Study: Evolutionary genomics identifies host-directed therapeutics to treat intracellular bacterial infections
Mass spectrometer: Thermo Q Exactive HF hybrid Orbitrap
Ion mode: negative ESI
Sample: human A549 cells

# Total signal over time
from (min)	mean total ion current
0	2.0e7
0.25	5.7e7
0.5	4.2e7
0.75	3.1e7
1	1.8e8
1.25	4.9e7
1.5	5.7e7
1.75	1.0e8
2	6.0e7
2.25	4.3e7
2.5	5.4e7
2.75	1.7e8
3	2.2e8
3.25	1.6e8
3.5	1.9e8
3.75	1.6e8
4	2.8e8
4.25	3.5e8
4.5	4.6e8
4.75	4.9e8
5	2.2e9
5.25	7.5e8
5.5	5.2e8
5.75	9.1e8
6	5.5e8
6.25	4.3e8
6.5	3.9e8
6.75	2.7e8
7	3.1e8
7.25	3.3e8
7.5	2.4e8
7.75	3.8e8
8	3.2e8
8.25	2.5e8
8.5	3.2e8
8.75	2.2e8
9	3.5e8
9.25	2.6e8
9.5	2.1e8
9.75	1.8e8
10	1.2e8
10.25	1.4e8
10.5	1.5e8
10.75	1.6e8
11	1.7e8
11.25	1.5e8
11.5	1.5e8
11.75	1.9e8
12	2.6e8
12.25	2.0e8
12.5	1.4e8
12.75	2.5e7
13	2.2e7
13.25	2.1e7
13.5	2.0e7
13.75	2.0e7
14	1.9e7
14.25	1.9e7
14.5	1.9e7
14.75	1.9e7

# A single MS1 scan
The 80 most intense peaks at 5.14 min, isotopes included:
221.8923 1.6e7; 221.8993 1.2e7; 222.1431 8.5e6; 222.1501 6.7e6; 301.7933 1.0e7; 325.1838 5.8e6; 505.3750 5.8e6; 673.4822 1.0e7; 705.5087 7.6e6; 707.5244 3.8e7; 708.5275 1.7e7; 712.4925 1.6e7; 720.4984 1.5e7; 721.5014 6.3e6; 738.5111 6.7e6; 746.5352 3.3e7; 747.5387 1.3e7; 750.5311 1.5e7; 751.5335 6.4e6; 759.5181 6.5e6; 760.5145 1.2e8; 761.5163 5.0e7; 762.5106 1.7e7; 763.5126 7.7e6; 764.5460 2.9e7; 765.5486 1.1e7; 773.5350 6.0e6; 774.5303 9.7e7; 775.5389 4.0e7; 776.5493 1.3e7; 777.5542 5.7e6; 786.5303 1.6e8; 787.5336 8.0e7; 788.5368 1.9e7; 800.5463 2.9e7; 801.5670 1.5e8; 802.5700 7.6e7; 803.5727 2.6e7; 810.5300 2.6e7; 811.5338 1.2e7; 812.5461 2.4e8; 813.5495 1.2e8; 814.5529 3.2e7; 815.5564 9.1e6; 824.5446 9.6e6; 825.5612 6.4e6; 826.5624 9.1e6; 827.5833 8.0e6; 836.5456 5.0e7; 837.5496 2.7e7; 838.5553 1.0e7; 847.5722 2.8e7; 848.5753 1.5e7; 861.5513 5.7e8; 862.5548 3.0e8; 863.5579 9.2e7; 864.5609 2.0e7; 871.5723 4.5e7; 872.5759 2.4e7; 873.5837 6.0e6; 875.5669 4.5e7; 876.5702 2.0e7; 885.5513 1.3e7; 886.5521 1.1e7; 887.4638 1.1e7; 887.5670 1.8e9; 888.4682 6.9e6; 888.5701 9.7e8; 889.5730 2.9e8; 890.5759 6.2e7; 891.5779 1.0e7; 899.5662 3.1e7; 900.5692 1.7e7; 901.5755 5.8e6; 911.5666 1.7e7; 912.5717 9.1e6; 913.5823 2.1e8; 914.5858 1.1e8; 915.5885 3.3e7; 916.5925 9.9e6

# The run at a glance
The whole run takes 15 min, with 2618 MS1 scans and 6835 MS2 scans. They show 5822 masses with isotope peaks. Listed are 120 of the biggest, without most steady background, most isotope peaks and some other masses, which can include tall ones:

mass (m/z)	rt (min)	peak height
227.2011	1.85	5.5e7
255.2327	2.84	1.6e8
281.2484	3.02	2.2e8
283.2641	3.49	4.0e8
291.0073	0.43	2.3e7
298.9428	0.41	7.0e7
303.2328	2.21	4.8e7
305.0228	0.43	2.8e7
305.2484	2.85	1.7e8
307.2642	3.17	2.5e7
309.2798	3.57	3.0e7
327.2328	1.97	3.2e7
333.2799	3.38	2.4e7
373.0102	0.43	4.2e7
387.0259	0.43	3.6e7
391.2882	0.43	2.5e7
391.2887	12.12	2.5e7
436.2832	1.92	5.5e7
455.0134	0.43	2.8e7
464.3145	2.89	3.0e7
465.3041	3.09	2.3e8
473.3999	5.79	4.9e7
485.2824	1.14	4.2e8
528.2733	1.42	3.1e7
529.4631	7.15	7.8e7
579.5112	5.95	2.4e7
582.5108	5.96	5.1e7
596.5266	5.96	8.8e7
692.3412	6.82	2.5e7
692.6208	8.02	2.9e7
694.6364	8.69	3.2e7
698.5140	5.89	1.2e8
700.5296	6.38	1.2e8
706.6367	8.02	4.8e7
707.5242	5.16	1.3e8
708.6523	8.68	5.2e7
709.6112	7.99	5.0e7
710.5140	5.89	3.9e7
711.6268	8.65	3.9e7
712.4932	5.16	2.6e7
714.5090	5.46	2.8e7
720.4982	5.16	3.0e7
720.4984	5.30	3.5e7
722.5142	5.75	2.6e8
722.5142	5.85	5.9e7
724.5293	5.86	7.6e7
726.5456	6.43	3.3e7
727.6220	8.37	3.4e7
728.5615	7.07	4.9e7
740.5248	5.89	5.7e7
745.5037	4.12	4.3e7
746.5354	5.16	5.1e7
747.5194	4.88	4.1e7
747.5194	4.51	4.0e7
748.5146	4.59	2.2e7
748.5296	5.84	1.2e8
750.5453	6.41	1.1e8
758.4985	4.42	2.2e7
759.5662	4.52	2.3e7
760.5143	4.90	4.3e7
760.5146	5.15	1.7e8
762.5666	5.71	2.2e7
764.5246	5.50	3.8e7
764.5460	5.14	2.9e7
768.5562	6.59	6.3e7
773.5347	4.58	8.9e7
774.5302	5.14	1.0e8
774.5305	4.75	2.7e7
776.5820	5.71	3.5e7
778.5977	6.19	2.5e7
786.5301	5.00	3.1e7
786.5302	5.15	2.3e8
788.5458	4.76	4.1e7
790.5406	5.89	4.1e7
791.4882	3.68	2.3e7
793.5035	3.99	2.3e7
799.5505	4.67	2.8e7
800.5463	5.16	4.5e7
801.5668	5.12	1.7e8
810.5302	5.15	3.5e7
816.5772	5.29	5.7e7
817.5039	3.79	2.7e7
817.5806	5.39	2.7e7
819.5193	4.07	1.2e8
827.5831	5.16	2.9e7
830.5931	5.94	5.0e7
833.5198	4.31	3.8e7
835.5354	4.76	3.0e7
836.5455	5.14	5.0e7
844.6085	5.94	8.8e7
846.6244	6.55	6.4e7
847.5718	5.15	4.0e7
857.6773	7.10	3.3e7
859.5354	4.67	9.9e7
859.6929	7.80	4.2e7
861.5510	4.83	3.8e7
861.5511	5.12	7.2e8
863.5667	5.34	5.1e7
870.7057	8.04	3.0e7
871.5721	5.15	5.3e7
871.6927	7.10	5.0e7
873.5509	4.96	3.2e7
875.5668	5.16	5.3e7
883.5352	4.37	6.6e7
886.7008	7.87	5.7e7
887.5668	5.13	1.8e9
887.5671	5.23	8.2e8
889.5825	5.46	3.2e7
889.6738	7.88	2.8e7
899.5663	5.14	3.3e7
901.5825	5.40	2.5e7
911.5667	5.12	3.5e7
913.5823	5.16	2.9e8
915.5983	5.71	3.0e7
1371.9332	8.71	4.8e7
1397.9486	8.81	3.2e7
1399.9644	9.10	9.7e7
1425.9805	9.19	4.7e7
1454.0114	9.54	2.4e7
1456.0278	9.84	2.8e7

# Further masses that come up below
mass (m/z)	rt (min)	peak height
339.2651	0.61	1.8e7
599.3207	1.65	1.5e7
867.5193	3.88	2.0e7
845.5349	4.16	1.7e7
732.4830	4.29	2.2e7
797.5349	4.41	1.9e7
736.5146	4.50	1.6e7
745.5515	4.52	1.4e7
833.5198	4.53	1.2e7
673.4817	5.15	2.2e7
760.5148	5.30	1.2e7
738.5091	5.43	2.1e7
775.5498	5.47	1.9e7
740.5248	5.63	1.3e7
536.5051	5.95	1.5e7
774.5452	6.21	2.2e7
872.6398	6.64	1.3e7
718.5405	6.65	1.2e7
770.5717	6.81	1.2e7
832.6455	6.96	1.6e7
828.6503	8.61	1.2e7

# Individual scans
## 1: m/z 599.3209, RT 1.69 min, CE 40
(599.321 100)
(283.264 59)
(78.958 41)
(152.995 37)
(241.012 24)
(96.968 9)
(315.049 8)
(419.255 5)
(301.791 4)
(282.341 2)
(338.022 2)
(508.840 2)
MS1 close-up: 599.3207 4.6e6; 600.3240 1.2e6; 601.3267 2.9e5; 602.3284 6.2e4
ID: LPI 18:0, C27H53O12P, [M-H]-; lysophosphatidylinositol by its class-specific fragments.
Peak assignments: 152.995 C3H6O5P-; 241.012 C6H10O8P-; 283.264 C18H35O2-; 315.049 C9H16O10P-; 599.321 C27H52O12P- precursor

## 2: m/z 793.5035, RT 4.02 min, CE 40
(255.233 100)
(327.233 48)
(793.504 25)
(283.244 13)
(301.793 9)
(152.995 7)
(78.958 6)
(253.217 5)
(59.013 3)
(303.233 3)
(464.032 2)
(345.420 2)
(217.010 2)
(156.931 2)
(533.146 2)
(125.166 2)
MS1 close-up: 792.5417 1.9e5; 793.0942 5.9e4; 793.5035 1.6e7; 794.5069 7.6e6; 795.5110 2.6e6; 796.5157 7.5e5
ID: The fragments point to phosphatidylglycerol (or its isomer BMP): PG 16:0_22:6, C44H75O10P, [M-H]-.
Peak assignments: 152.995 C3H6O5P-; 253.217 C16H29O2-; 255.233 C16H31O2-; 283.244 C21H31-; 327.233 C22H31O2-; 793.504 C44H74O10P- precursor

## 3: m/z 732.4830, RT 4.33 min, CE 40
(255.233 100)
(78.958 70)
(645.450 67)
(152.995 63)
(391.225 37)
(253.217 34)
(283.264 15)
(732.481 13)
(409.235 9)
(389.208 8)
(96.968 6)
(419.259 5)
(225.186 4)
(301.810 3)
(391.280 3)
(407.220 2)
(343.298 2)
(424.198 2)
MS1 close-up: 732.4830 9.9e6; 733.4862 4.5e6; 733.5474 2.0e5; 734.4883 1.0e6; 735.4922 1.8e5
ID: PS 16:0_16:1, C38H72NO10P, [M-H]-; phosphatidylserine by its class-specific fragments.
Peak assignments: 152.995 C3H6O5P-; 225.186 C14H25O2-; 253.217 C16H29O2-; 255.233 C16H31O2-; 283.264 C18H35O2-; 391.225 C19H36O6P-; 409.235 C19H38O7P-; 645.450 C35H66O8P-; 732.481 C38H71NO10P- precursor

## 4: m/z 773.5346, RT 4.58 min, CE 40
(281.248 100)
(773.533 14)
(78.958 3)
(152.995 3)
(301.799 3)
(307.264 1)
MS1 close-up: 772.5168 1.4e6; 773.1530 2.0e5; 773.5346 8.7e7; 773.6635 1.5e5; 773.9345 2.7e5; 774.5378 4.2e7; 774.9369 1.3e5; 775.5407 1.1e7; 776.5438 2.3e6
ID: Fragments are those of a phosphatidylglycerol (or its isomer BMP). Mass fits PG 18:1_18:1, C42H79O10P, as [M-H]-.
Peak assignments: 281.248 C18H33O2-; 773.533 C42H78O10P- precursor

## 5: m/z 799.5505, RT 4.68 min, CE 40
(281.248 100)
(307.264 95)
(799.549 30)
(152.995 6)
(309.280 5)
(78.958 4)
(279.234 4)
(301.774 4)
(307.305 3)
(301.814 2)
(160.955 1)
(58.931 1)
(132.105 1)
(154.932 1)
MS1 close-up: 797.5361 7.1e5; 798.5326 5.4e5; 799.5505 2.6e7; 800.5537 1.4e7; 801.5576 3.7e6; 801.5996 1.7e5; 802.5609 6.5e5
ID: The fragments point to phosphatidylglycerol (or its isomer BMP): PG 18:1_20:2, C44H81O10P, [M-H]-.
Peak assignments: 152.995 C3H6O5P-; 281.248 C18H33O2-; 307.264 C20H35O2-; 309.280 C20H37O2-; 799.549 C44H80O10P- precursor

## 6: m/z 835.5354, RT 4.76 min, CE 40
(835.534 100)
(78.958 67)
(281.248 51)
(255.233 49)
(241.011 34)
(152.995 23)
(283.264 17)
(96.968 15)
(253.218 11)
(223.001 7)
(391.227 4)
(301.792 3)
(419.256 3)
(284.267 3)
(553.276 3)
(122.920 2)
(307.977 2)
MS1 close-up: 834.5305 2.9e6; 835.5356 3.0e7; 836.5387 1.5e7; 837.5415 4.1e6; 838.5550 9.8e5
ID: Level 3: PI 16:0_18:1 | C43H81O13P | [M-H]-.
Peak assignments: 152.995 C3H6O5P-; 223.001 C6H8O7P-; 241.011 C6H10O8P-; 255.233 C16H31O2-; 281.248 C18H33O2-; 283.264 C18H35O2-; 391.227 C26H31O3-; 419.256 C21H40O6P-; 553.276 C25H46O11P-; 835.534 C43H80O13P- precursor

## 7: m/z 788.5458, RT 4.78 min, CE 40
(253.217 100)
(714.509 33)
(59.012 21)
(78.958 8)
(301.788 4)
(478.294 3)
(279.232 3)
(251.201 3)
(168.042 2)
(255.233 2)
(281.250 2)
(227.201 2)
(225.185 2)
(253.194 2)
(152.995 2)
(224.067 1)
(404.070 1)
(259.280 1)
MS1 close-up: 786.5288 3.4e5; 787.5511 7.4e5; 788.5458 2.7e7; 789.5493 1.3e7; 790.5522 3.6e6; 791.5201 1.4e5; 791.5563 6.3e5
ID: Fragments are those of a phosphatidylcholine. Mass fits PC 16:1_16:1, C40H76NO8P, as [M+CH3COO]-.
Peak assignments: 253.217 C16H29O2-; 714.509 C39H73NO8P-

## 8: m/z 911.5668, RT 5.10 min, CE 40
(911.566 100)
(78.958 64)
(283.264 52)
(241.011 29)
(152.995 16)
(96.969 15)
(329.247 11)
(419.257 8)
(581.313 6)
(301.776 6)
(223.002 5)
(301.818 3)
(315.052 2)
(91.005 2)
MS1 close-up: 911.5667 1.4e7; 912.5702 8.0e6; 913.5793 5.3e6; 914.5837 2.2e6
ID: phosphatidylinositol; PI 18:0_22:5; C49H85O13P; [M-H]-.
Peak assignments: 96.969 H2O4P-; 223.002 C6H8O7P-; 241.011 C6H10O8P-; 283.264 C18H35O2-; 911.566 C49H84O13P- precursor

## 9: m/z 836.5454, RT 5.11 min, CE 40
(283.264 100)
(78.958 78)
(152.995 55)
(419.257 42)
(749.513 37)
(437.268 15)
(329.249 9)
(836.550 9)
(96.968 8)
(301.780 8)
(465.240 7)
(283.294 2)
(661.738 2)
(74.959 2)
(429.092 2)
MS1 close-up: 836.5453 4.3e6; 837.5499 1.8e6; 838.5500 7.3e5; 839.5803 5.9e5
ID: Lipid: PS 18:0_22:5 (C46H80NO10P, [M-H]-).
Peak assignments: 152.995 C3H6O5P-; 283.264 C18H35O2-; 419.257 C21H40O6P-; 465.240 C25H38O6P-; 749.513 C43H74O8P-; 836.550 C46H79NO10P- precursor

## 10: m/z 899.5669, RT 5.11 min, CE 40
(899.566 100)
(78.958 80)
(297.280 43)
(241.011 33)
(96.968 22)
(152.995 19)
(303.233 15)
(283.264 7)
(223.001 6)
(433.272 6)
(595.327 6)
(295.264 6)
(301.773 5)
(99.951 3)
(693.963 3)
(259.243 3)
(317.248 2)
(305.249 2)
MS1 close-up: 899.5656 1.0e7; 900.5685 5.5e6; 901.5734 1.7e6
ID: The fragments point to phosphatidylinositol: PI 19:0_20:4, C48H85O13P, [M-H]-.
Peak assignments: 152.995 C3H6O5P-; 223.001 C6H8O7P-; 241.011 C6H10O8P-; 283.264 C18H35O2-; 295.264 C19H35O2-; 297.280 C19H37O2-; 303.233 C20H31O2-; 433.272 C22H42O6P-; 899.566 C48H84O13P- precursor

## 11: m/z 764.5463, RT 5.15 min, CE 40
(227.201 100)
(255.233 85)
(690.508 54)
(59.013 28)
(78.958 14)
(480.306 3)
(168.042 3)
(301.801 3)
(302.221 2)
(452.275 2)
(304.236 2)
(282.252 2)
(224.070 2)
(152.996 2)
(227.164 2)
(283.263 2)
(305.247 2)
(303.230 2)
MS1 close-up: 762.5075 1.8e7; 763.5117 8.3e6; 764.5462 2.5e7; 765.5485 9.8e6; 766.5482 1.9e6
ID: [M+CH3COO]- of PC 14:0_16:0, C38H76NO8P (rule-based lipid annotation). The spectrum gives chain length, not branching or attachment site.
Peak assignments: 78.958 O3P-; 227.201 C14H27O2-; 255.233 C16H31O2-; 690.508 C37H73NO8P-

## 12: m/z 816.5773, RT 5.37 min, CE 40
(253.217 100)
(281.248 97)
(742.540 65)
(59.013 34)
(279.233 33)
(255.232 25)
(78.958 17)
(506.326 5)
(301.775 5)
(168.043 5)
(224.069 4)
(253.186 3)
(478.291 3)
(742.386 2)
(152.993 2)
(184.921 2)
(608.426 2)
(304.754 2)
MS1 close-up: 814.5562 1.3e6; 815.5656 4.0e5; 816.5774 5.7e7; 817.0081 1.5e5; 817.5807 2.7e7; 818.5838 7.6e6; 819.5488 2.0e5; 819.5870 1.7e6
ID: [M+CH3COO]- of PC 16:1_18:1, C42H80NO8P (rule-based lipid annotation).
Peak assignments: 168.043 C4H11NO4P-; 224.069 C7H15NO5P-; 253.217 C16H29O2-; 255.232 C16H31O2-; 279.233 C18H31O2-; 281.248 C18H33O2-; 742.540 C41H77NO8P-

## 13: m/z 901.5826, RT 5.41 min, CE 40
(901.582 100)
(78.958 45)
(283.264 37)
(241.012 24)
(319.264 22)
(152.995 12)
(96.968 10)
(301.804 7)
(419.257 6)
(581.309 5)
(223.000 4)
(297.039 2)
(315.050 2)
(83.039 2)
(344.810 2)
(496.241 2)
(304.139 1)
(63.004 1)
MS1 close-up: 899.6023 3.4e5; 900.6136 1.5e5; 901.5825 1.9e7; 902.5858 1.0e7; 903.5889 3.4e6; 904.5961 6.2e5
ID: phosphatidylinositol; PI 18:0_21:3; C48H87O13P; [M-H]-.
Peak assignments: 152.995 C3H6O5P-; 223.000 C6H8O7P-; 241.012 C6H10O8P-; 283.264 C18H35O2-; 319.264 C21H35O2-; 419.257 C21H40O6P-; 581.309 C27H50O11P-; 901.582 C48H86O13P- precursor

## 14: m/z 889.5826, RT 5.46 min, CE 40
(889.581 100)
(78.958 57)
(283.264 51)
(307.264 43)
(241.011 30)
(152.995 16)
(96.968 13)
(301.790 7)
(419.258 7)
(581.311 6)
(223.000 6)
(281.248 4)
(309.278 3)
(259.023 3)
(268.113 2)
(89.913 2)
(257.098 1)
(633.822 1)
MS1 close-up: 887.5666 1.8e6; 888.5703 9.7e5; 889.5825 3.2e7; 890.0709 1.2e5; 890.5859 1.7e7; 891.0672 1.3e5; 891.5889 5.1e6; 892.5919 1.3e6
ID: Fragments are those of a phosphatidylinositol. Mass fits PI 18:0_20:2, C47H87O13P, as [M-H]-.
Peak assignments: 152.995 C3H6O5P-; 223.000 C6H8O7P-; 241.011 C6H10O8P-; 259.023 C6H12O9P-; 281.248 C18H33O2-; 283.264 C18H35O2-; 307.264 C20H35O2-; 419.258 C28H35O3-; 889.581 C47H86O13P- precursor

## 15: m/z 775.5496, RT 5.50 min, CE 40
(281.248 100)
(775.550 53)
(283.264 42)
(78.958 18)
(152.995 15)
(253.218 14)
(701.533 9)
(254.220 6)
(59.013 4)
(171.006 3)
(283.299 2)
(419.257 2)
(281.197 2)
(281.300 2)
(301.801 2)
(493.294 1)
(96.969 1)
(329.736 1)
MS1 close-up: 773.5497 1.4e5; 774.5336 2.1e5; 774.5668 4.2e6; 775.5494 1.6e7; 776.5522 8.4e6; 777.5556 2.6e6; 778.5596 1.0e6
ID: Fragments are those of a phosphatidylglycerol (or its isomer BMP). Mass fits PG 18:0_18:1, C42H81O10P, as [M-H]-. Chain lengths come from the fragments; sn-positions and double-bond positions are open.
Peak assignments: 152.995 C3H6O5P-; 253.218 C16H29O2-; 281.248 C18H33O2-; 283.264 C18H35O2-; 775.550 C42H80O10P- precursor

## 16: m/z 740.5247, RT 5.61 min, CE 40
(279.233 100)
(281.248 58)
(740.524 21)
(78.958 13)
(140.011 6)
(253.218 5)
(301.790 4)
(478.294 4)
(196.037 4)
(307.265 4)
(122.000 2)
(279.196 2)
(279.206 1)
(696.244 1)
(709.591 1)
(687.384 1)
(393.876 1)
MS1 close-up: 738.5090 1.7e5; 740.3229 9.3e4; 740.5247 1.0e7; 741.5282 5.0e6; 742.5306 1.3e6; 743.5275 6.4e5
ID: [M-H]- of PE 18:1_18:2, C41H76NO8P (rule-based lipid annotation).
Peak assignments: 140.011 C2H7NO4P-; 253.218 C16H29O2-; 279.233 C18H31O2-; 281.248 C18H33O2-; 478.294 C23H45NO7P-; 740.524 C41H75NO8P- precursor

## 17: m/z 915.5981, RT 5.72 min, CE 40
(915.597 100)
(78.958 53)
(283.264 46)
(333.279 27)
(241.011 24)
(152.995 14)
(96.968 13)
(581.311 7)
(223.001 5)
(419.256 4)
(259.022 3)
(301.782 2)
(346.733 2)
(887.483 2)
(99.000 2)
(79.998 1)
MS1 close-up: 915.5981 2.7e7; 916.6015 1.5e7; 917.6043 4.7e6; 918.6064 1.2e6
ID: The fragments point to phosphatidylinositol: PI 18:0_22:3, C49H89O13P, [M-H]-.
Peak assignments: 152.995 C3H6O5P-; 223.001 C6H8O7P-; 241.011 C6H10O8P-; 259.022 C6H12O9P-; 283.264 C18H35O2-; 333.279 C22H37O2-; 419.256 C21H40O6P-; 915.597 C49H88O13P- precursor

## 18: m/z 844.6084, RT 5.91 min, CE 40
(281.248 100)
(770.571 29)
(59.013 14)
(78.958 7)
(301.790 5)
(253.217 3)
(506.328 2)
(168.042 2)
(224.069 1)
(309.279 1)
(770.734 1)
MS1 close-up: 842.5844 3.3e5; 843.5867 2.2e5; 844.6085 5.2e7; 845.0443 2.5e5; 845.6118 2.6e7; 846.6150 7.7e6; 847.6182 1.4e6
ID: phosphatidylcholine; PC 18:1_18:1; C44H84NO8P; [M+CH3COO]-. Double-bond positions are not determined.
Peak assignments: 281.248 C18H33O2-; 770.571 C43H81NO8P-

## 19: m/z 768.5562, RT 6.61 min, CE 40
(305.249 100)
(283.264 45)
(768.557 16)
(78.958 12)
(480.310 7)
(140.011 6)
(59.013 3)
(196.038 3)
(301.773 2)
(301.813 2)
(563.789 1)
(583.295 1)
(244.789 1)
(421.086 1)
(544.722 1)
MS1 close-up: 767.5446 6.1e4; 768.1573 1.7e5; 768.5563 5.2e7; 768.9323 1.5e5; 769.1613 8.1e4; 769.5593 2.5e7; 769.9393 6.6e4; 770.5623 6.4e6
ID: Lipid: PE 18:0_20:3 (C43H80NO8P, [M-H]-).
Peak assignments: 283.264 C18H35O2-; 305.249 C20H33O2-; 480.310 C23H47NO7P-; 768.557 C43H79NO8P- precursor

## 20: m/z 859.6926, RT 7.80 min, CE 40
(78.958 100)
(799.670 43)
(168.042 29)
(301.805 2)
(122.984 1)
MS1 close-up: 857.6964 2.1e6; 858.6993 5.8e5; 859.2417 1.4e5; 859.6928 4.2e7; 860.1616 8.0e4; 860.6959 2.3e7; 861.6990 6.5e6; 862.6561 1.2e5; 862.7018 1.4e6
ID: Lipid: SM 42:1;O2 (C47H95N2O6P, [M+HCOO]-).
Peak assignments: 168.042 C4H11NO4P-; 799.670 C46H92N2O6P-

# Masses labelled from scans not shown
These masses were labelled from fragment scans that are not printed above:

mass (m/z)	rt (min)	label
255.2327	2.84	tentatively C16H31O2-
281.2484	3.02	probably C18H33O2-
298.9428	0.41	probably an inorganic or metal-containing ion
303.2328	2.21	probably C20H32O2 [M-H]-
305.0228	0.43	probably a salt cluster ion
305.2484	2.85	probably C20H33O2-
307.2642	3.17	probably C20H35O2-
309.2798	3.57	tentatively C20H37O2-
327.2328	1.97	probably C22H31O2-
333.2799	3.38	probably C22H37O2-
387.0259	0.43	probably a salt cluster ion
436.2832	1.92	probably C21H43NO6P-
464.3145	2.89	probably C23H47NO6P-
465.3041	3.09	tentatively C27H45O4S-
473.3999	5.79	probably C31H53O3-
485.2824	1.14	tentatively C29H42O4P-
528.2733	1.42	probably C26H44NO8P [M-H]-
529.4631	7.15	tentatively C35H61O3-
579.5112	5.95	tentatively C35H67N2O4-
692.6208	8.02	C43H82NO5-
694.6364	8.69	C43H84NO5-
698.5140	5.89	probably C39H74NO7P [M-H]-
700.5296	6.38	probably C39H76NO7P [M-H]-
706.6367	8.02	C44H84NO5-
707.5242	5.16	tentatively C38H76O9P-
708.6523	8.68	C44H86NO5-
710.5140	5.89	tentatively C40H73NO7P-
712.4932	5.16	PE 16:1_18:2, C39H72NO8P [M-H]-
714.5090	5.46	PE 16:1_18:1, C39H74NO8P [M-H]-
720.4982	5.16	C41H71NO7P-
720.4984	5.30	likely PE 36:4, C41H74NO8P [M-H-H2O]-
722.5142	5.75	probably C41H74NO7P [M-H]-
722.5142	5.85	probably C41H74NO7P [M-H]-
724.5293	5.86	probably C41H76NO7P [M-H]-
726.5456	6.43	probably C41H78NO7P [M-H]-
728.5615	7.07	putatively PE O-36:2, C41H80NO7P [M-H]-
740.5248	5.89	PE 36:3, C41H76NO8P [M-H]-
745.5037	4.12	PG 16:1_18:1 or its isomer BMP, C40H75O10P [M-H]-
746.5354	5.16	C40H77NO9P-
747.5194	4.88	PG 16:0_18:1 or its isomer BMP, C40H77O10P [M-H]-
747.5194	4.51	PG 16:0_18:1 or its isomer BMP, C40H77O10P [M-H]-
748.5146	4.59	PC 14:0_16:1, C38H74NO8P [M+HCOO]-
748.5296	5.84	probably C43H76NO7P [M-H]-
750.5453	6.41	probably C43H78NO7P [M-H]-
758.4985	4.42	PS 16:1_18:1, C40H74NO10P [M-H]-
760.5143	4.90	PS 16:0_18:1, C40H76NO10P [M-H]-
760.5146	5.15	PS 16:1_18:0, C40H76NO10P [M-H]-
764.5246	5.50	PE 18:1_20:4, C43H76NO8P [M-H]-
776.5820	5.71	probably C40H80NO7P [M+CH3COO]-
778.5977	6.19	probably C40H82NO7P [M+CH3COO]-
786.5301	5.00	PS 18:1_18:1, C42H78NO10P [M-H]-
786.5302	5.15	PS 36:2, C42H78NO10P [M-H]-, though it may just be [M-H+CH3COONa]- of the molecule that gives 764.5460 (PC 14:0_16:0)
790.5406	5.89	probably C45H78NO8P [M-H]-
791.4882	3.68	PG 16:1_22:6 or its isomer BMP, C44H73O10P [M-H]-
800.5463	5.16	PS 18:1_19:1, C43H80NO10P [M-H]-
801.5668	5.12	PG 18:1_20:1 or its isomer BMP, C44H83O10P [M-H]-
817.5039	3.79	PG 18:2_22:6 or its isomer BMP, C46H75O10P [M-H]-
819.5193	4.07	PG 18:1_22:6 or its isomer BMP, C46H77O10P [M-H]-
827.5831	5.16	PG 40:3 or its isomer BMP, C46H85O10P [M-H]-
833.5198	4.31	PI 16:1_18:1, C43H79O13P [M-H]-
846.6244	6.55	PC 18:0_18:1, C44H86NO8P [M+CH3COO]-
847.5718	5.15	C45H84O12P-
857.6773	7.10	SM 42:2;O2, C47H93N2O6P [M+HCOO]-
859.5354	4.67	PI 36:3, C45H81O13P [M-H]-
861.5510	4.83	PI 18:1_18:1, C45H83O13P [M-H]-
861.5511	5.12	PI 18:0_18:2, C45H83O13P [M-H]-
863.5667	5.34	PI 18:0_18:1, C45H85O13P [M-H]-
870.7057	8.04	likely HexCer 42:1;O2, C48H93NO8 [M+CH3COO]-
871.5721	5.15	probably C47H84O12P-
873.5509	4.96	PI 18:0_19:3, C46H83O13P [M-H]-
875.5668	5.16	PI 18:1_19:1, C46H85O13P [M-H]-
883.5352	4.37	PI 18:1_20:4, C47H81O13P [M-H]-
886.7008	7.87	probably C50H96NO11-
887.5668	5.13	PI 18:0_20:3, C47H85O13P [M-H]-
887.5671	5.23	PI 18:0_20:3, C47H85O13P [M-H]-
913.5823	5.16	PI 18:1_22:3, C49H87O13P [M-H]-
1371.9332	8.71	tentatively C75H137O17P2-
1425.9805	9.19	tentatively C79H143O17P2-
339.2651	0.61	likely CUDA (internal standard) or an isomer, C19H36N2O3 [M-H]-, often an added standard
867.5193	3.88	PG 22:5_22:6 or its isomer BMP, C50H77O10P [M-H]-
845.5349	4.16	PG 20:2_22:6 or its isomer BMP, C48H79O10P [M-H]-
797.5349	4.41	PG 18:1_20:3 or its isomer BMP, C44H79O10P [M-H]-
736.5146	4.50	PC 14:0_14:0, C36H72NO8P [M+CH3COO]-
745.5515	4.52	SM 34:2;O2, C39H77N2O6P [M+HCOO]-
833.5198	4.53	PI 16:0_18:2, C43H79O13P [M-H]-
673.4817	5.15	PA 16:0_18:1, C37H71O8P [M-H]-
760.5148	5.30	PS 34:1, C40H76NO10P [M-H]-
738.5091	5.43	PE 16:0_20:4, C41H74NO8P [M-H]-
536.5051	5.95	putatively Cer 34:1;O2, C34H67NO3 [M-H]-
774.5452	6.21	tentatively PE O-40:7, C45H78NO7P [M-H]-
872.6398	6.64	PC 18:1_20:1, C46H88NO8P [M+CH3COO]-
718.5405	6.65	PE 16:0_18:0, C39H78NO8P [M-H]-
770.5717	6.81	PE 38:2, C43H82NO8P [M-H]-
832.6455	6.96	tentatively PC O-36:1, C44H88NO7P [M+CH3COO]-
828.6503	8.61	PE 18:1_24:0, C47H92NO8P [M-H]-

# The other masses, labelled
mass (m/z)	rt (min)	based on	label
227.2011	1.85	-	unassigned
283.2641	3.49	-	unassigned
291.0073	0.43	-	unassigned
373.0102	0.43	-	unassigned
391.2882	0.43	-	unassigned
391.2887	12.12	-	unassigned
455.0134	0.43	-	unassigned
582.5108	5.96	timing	probably [M+HCOO]- of the molecule that gives 536.5051 (putatively Cer 34:1;O2)
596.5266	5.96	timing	probably [M+CH3COO]- of the molecule that gives 536.5051 (putatively Cer 34:1;O2)
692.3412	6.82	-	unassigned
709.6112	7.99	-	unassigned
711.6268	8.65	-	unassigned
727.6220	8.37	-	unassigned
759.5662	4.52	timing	probably [M+CH3COO]- of the molecule that gives 745.5515 (SM 34:2;O2)
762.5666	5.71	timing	probably [M+HCOO]- of the molecule that gives 776.5820 (C40H80NO7P)
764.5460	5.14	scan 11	PC 14:0_16:0, C38H76NO8P [M+CH3COO]-
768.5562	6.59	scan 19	PE 18:0_20:3, C43H80NO8P [M-H]-
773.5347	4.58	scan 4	PG 18:1_18:1 or its isomer BMP, C42H79O10P [M-H]-
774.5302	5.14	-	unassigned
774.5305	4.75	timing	probably [M+HCOO]- of the molecule that gives 788.5458 (PC 16:1_16:1)
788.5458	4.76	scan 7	PC 16:1_16:1, C40H76NO8P [M+CH3COO]-
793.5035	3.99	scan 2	PG 16:0_22:6 or its isomer BMP, C44H75O10P [M-H]-
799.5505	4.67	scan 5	PG 18:1_20:2 or its isomer BMP, C44H81O10P [M-H]-
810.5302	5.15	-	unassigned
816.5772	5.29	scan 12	PC 16:1_18:1, C42H80NO8P [M+CH3COO]-
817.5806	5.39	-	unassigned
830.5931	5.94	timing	probably [M+HCOO]- of the molecule that gives 844.6085 (PC 18:1_18:1)
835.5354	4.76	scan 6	PI 16:0_18:1, C43H81O13P [M-H]-
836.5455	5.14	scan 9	PS 18:0_22:5, C46H80NO10P [M-H]-
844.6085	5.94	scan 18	PC 18:1_18:1, C44H84NO8P [M+CH3COO]-
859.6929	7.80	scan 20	SM 42:1;O2, C47H95N2O6P [M+HCOO]-
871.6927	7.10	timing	probably [M+CH3COO]- of the molecule that gives 857.6773 (SM 42:2;O2)
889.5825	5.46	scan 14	PI 18:0_20:2, C47H87O13P [M-H]-
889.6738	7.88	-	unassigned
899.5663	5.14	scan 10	PI 19:0_20:4, C48H85O13P [M-H]-
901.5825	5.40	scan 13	PI 18:0_21:3, C48H87O13P [M-H]-
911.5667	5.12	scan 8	PI 18:0_22:5, C49H85O13P [M-H]-
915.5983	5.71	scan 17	PI 18:0_22:3, C49H89O13P [M-H]-
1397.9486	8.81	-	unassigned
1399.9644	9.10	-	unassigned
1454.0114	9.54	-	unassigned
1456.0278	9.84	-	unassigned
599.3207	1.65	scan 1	LPI 18:0, C27H53O12P [M-H]-
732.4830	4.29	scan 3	PS 16:0_16:1, C38H72NO10P [M-H]-
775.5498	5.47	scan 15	PG 18:0_18:1 or its isomer BMP, C42H81O10P [M-H]-
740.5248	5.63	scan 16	PE 18:1_18:2, C41H76NO8P [M-H]-

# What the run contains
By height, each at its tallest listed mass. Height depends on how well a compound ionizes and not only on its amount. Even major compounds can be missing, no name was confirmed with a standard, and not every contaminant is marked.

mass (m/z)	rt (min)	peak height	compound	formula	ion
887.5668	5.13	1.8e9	PI 18:0_20:3	C47H85O13P	[M-H]-
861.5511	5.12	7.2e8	PI 18:0_18:2	C45H83O13P	[M-H]-
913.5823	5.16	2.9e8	PI 18:1_22:3	C49H87O13P	[M-H]-
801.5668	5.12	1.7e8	PG 18:1_20:1 or its isomer BMP	C44H83O10P	[M-H]-
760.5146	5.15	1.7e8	PS 16:1_18:0	C40H76NO10P	[M-H]-
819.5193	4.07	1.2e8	PG 18:1_22:6 or its isomer BMP	C46H77O10P	[M-H]-
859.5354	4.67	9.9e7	PI 36:3	C45H81O13P	[M-H]-
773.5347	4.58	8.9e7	PG 18:1_18:1 or its isomer BMP	C42H79O10P	[M-H]-
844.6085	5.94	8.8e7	PC 18:1_18:1	C44H84NO8P	[M+CH3COO]-
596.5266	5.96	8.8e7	putatively Cer 34:1;O2	C34H67NO3	probably [M+CH3COO]-
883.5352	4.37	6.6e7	PI 18:1_20:4	C47H81O13P	[M-H]-
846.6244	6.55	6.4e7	PC 18:0_18:1	C44H86NO8P	[M+CH3COO]-
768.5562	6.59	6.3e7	PE 18:0_20:3	C43H80NO8P	[M-H]-
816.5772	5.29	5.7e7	PC 16:1_18:1	C42H80NO8P	[M+CH3COO]-
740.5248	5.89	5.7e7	PE 36:3	C41H76NO8P	[M-H]-
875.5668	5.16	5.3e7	PI 18:1_19:1	C46H85O13P	[M-H]-
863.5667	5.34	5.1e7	PI 18:0_18:1	C45H85O13P	[M-H]-
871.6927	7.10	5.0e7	SM 42:2;O2	C47H93N2O6P	probably [M+CH3COO]-
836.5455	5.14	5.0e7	PS 18:0_22:5	C46H80NO10P	[M-H]-
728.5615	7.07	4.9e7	putatively PE O-36:2	C41H80NO7P	[M-H]-
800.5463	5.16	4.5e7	PS 18:1_19:1	C43H80NO10P	[M-H]-
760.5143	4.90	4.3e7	PS 16:0_18:1	C40H76NO10P	[M-H]-
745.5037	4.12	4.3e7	PG 16:1_18:1 or its isomer BMP	C40H75O10P	[M-H]-
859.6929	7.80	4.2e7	SM 42:1;O2	C47H95N2O6P	[M+HCOO]-
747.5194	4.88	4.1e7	PG 16:0_18:1 or its isomer BMP	C40H77O10P	[M-H]-
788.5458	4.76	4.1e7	PC 16:1_16:1	C40H76NO8P	[M+CH3COO]-
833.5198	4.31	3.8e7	PI 16:1_18:1	C43H79O13P	[M-H]-
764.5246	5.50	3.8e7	PE 18:1_20:4	C43H76NO8P	[M-H]-
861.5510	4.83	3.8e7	PI 18:1_18:1	C45H83O13P	[M-H]-
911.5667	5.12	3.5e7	PI 18:0_22:5	C49H85O13P	[M-H]-
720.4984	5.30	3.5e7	likely PE 36:4	C41H74NO8P	[M-H-H2O]-
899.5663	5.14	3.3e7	PI 19:0_20:4	C48H85O13P	[M-H]-
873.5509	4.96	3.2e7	PI 18:0_19:3	C46H83O13P	[M-H]-
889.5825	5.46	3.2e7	PI 18:0_20:2	C47H87O13P	[M-H]-
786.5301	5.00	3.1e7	PS 18:1_18:1	C42H78NO10P	[M-H]-
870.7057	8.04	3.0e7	likely HexCer 42:1;O2	C48H93NO8	[M+CH3COO]-
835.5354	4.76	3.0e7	PI 16:0_18:1	C43H81O13P	[M-H]-
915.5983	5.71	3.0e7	PI 18:0_22:3	C49H89O13P	[M-H]-
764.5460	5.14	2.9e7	PC 14:0_16:0	C38H76NO8P	[M+CH3COO]-
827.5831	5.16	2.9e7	PG 40:3 or its isomer BMP	C46H85O10P	[M-H]-
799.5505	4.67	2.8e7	PG 18:1_20:2 or its isomer BMP	C44H81O10P	[M-H]-
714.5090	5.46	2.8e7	PE 16:1_18:1	C39H74NO8P	[M-H]-
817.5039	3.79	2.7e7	PG 18:2_22:6 or its isomer BMP	C46H75O10P	[M-H]-
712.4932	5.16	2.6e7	PE 16:1_18:2	C39H72NO8P	[M-H]-
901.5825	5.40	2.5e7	PI 18:0_21:3	C48H87O13P	[M-H]-
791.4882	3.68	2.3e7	PG 16:1_22:6 or its isomer BMP	C44H73O10P	[M-H]-
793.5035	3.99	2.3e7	PG 16:0_22:6 or its isomer BMP	C44H75O10P	[M-H]-
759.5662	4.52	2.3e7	SM 34:2;O2	C39H77N2O6P	probably [M+CH3COO]-
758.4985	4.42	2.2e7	PS 16:1_18:1	C40H74NO10P	[M-H]-
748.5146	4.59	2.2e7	PC 14:0_16:1	C38H74NO8P	[M+HCOO]-
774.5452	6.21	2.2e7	tentatively PE O-40:7	C45H78NO7P	[M-H]-
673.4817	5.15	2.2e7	PA 16:0_18:1	C37H71O8P	[M-H]-
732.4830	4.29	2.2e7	PS 16:0_16:1	C38H72NO10P	[M-H]-
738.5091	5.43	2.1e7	PE 16:0_20:4	C41H74NO8P	[M-H]-
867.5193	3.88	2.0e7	PG 22:5_22:6 or its isomer BMP	C50H77O10P	[M-H]-
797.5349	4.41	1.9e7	PG 18:1_20:3 or its isomer BMP	C44H79O10P	[M-H]-
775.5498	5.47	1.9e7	PG 18:0_18:1 or its isomer BMP	C42H81O10P	[M-H]-
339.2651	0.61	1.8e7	likely CUDA (internal standard) or an isomer, often an added standard	C19H36N2O3	[M-H]-
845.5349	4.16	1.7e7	PG 20:2_22:6 or its isomer BMP	C48H79O10P	[M-H]-
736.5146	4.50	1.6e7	PC 14:0_14:0	C36H72NO8P	[M+CH3COO]-
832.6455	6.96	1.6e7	tentatively PC O-36:1	C44H88NO7P	[M+CH3COO]-
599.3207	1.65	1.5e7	LPI 18:0	C27H53O12P	[M-H]-
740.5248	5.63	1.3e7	PE 18:1_18:2	C41H76NO8P	[M-H]-
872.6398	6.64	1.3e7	PC 18:1_20:1	C46H88NO8P	[M+CH3COO]-
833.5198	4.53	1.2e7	PI 16:0_18:2	C43H79O13P	[M-H]-
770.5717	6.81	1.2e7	PE 38:2	C43H82NO8P	[M-H]-
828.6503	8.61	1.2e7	PE 18:1_24:0	C47H92NO8P	[M-H]-
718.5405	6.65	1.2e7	PE 16:0_18:0	C39H78NO8P	[M-H]-
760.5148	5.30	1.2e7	PS 34:1	C40H76NO10P	[M-H]-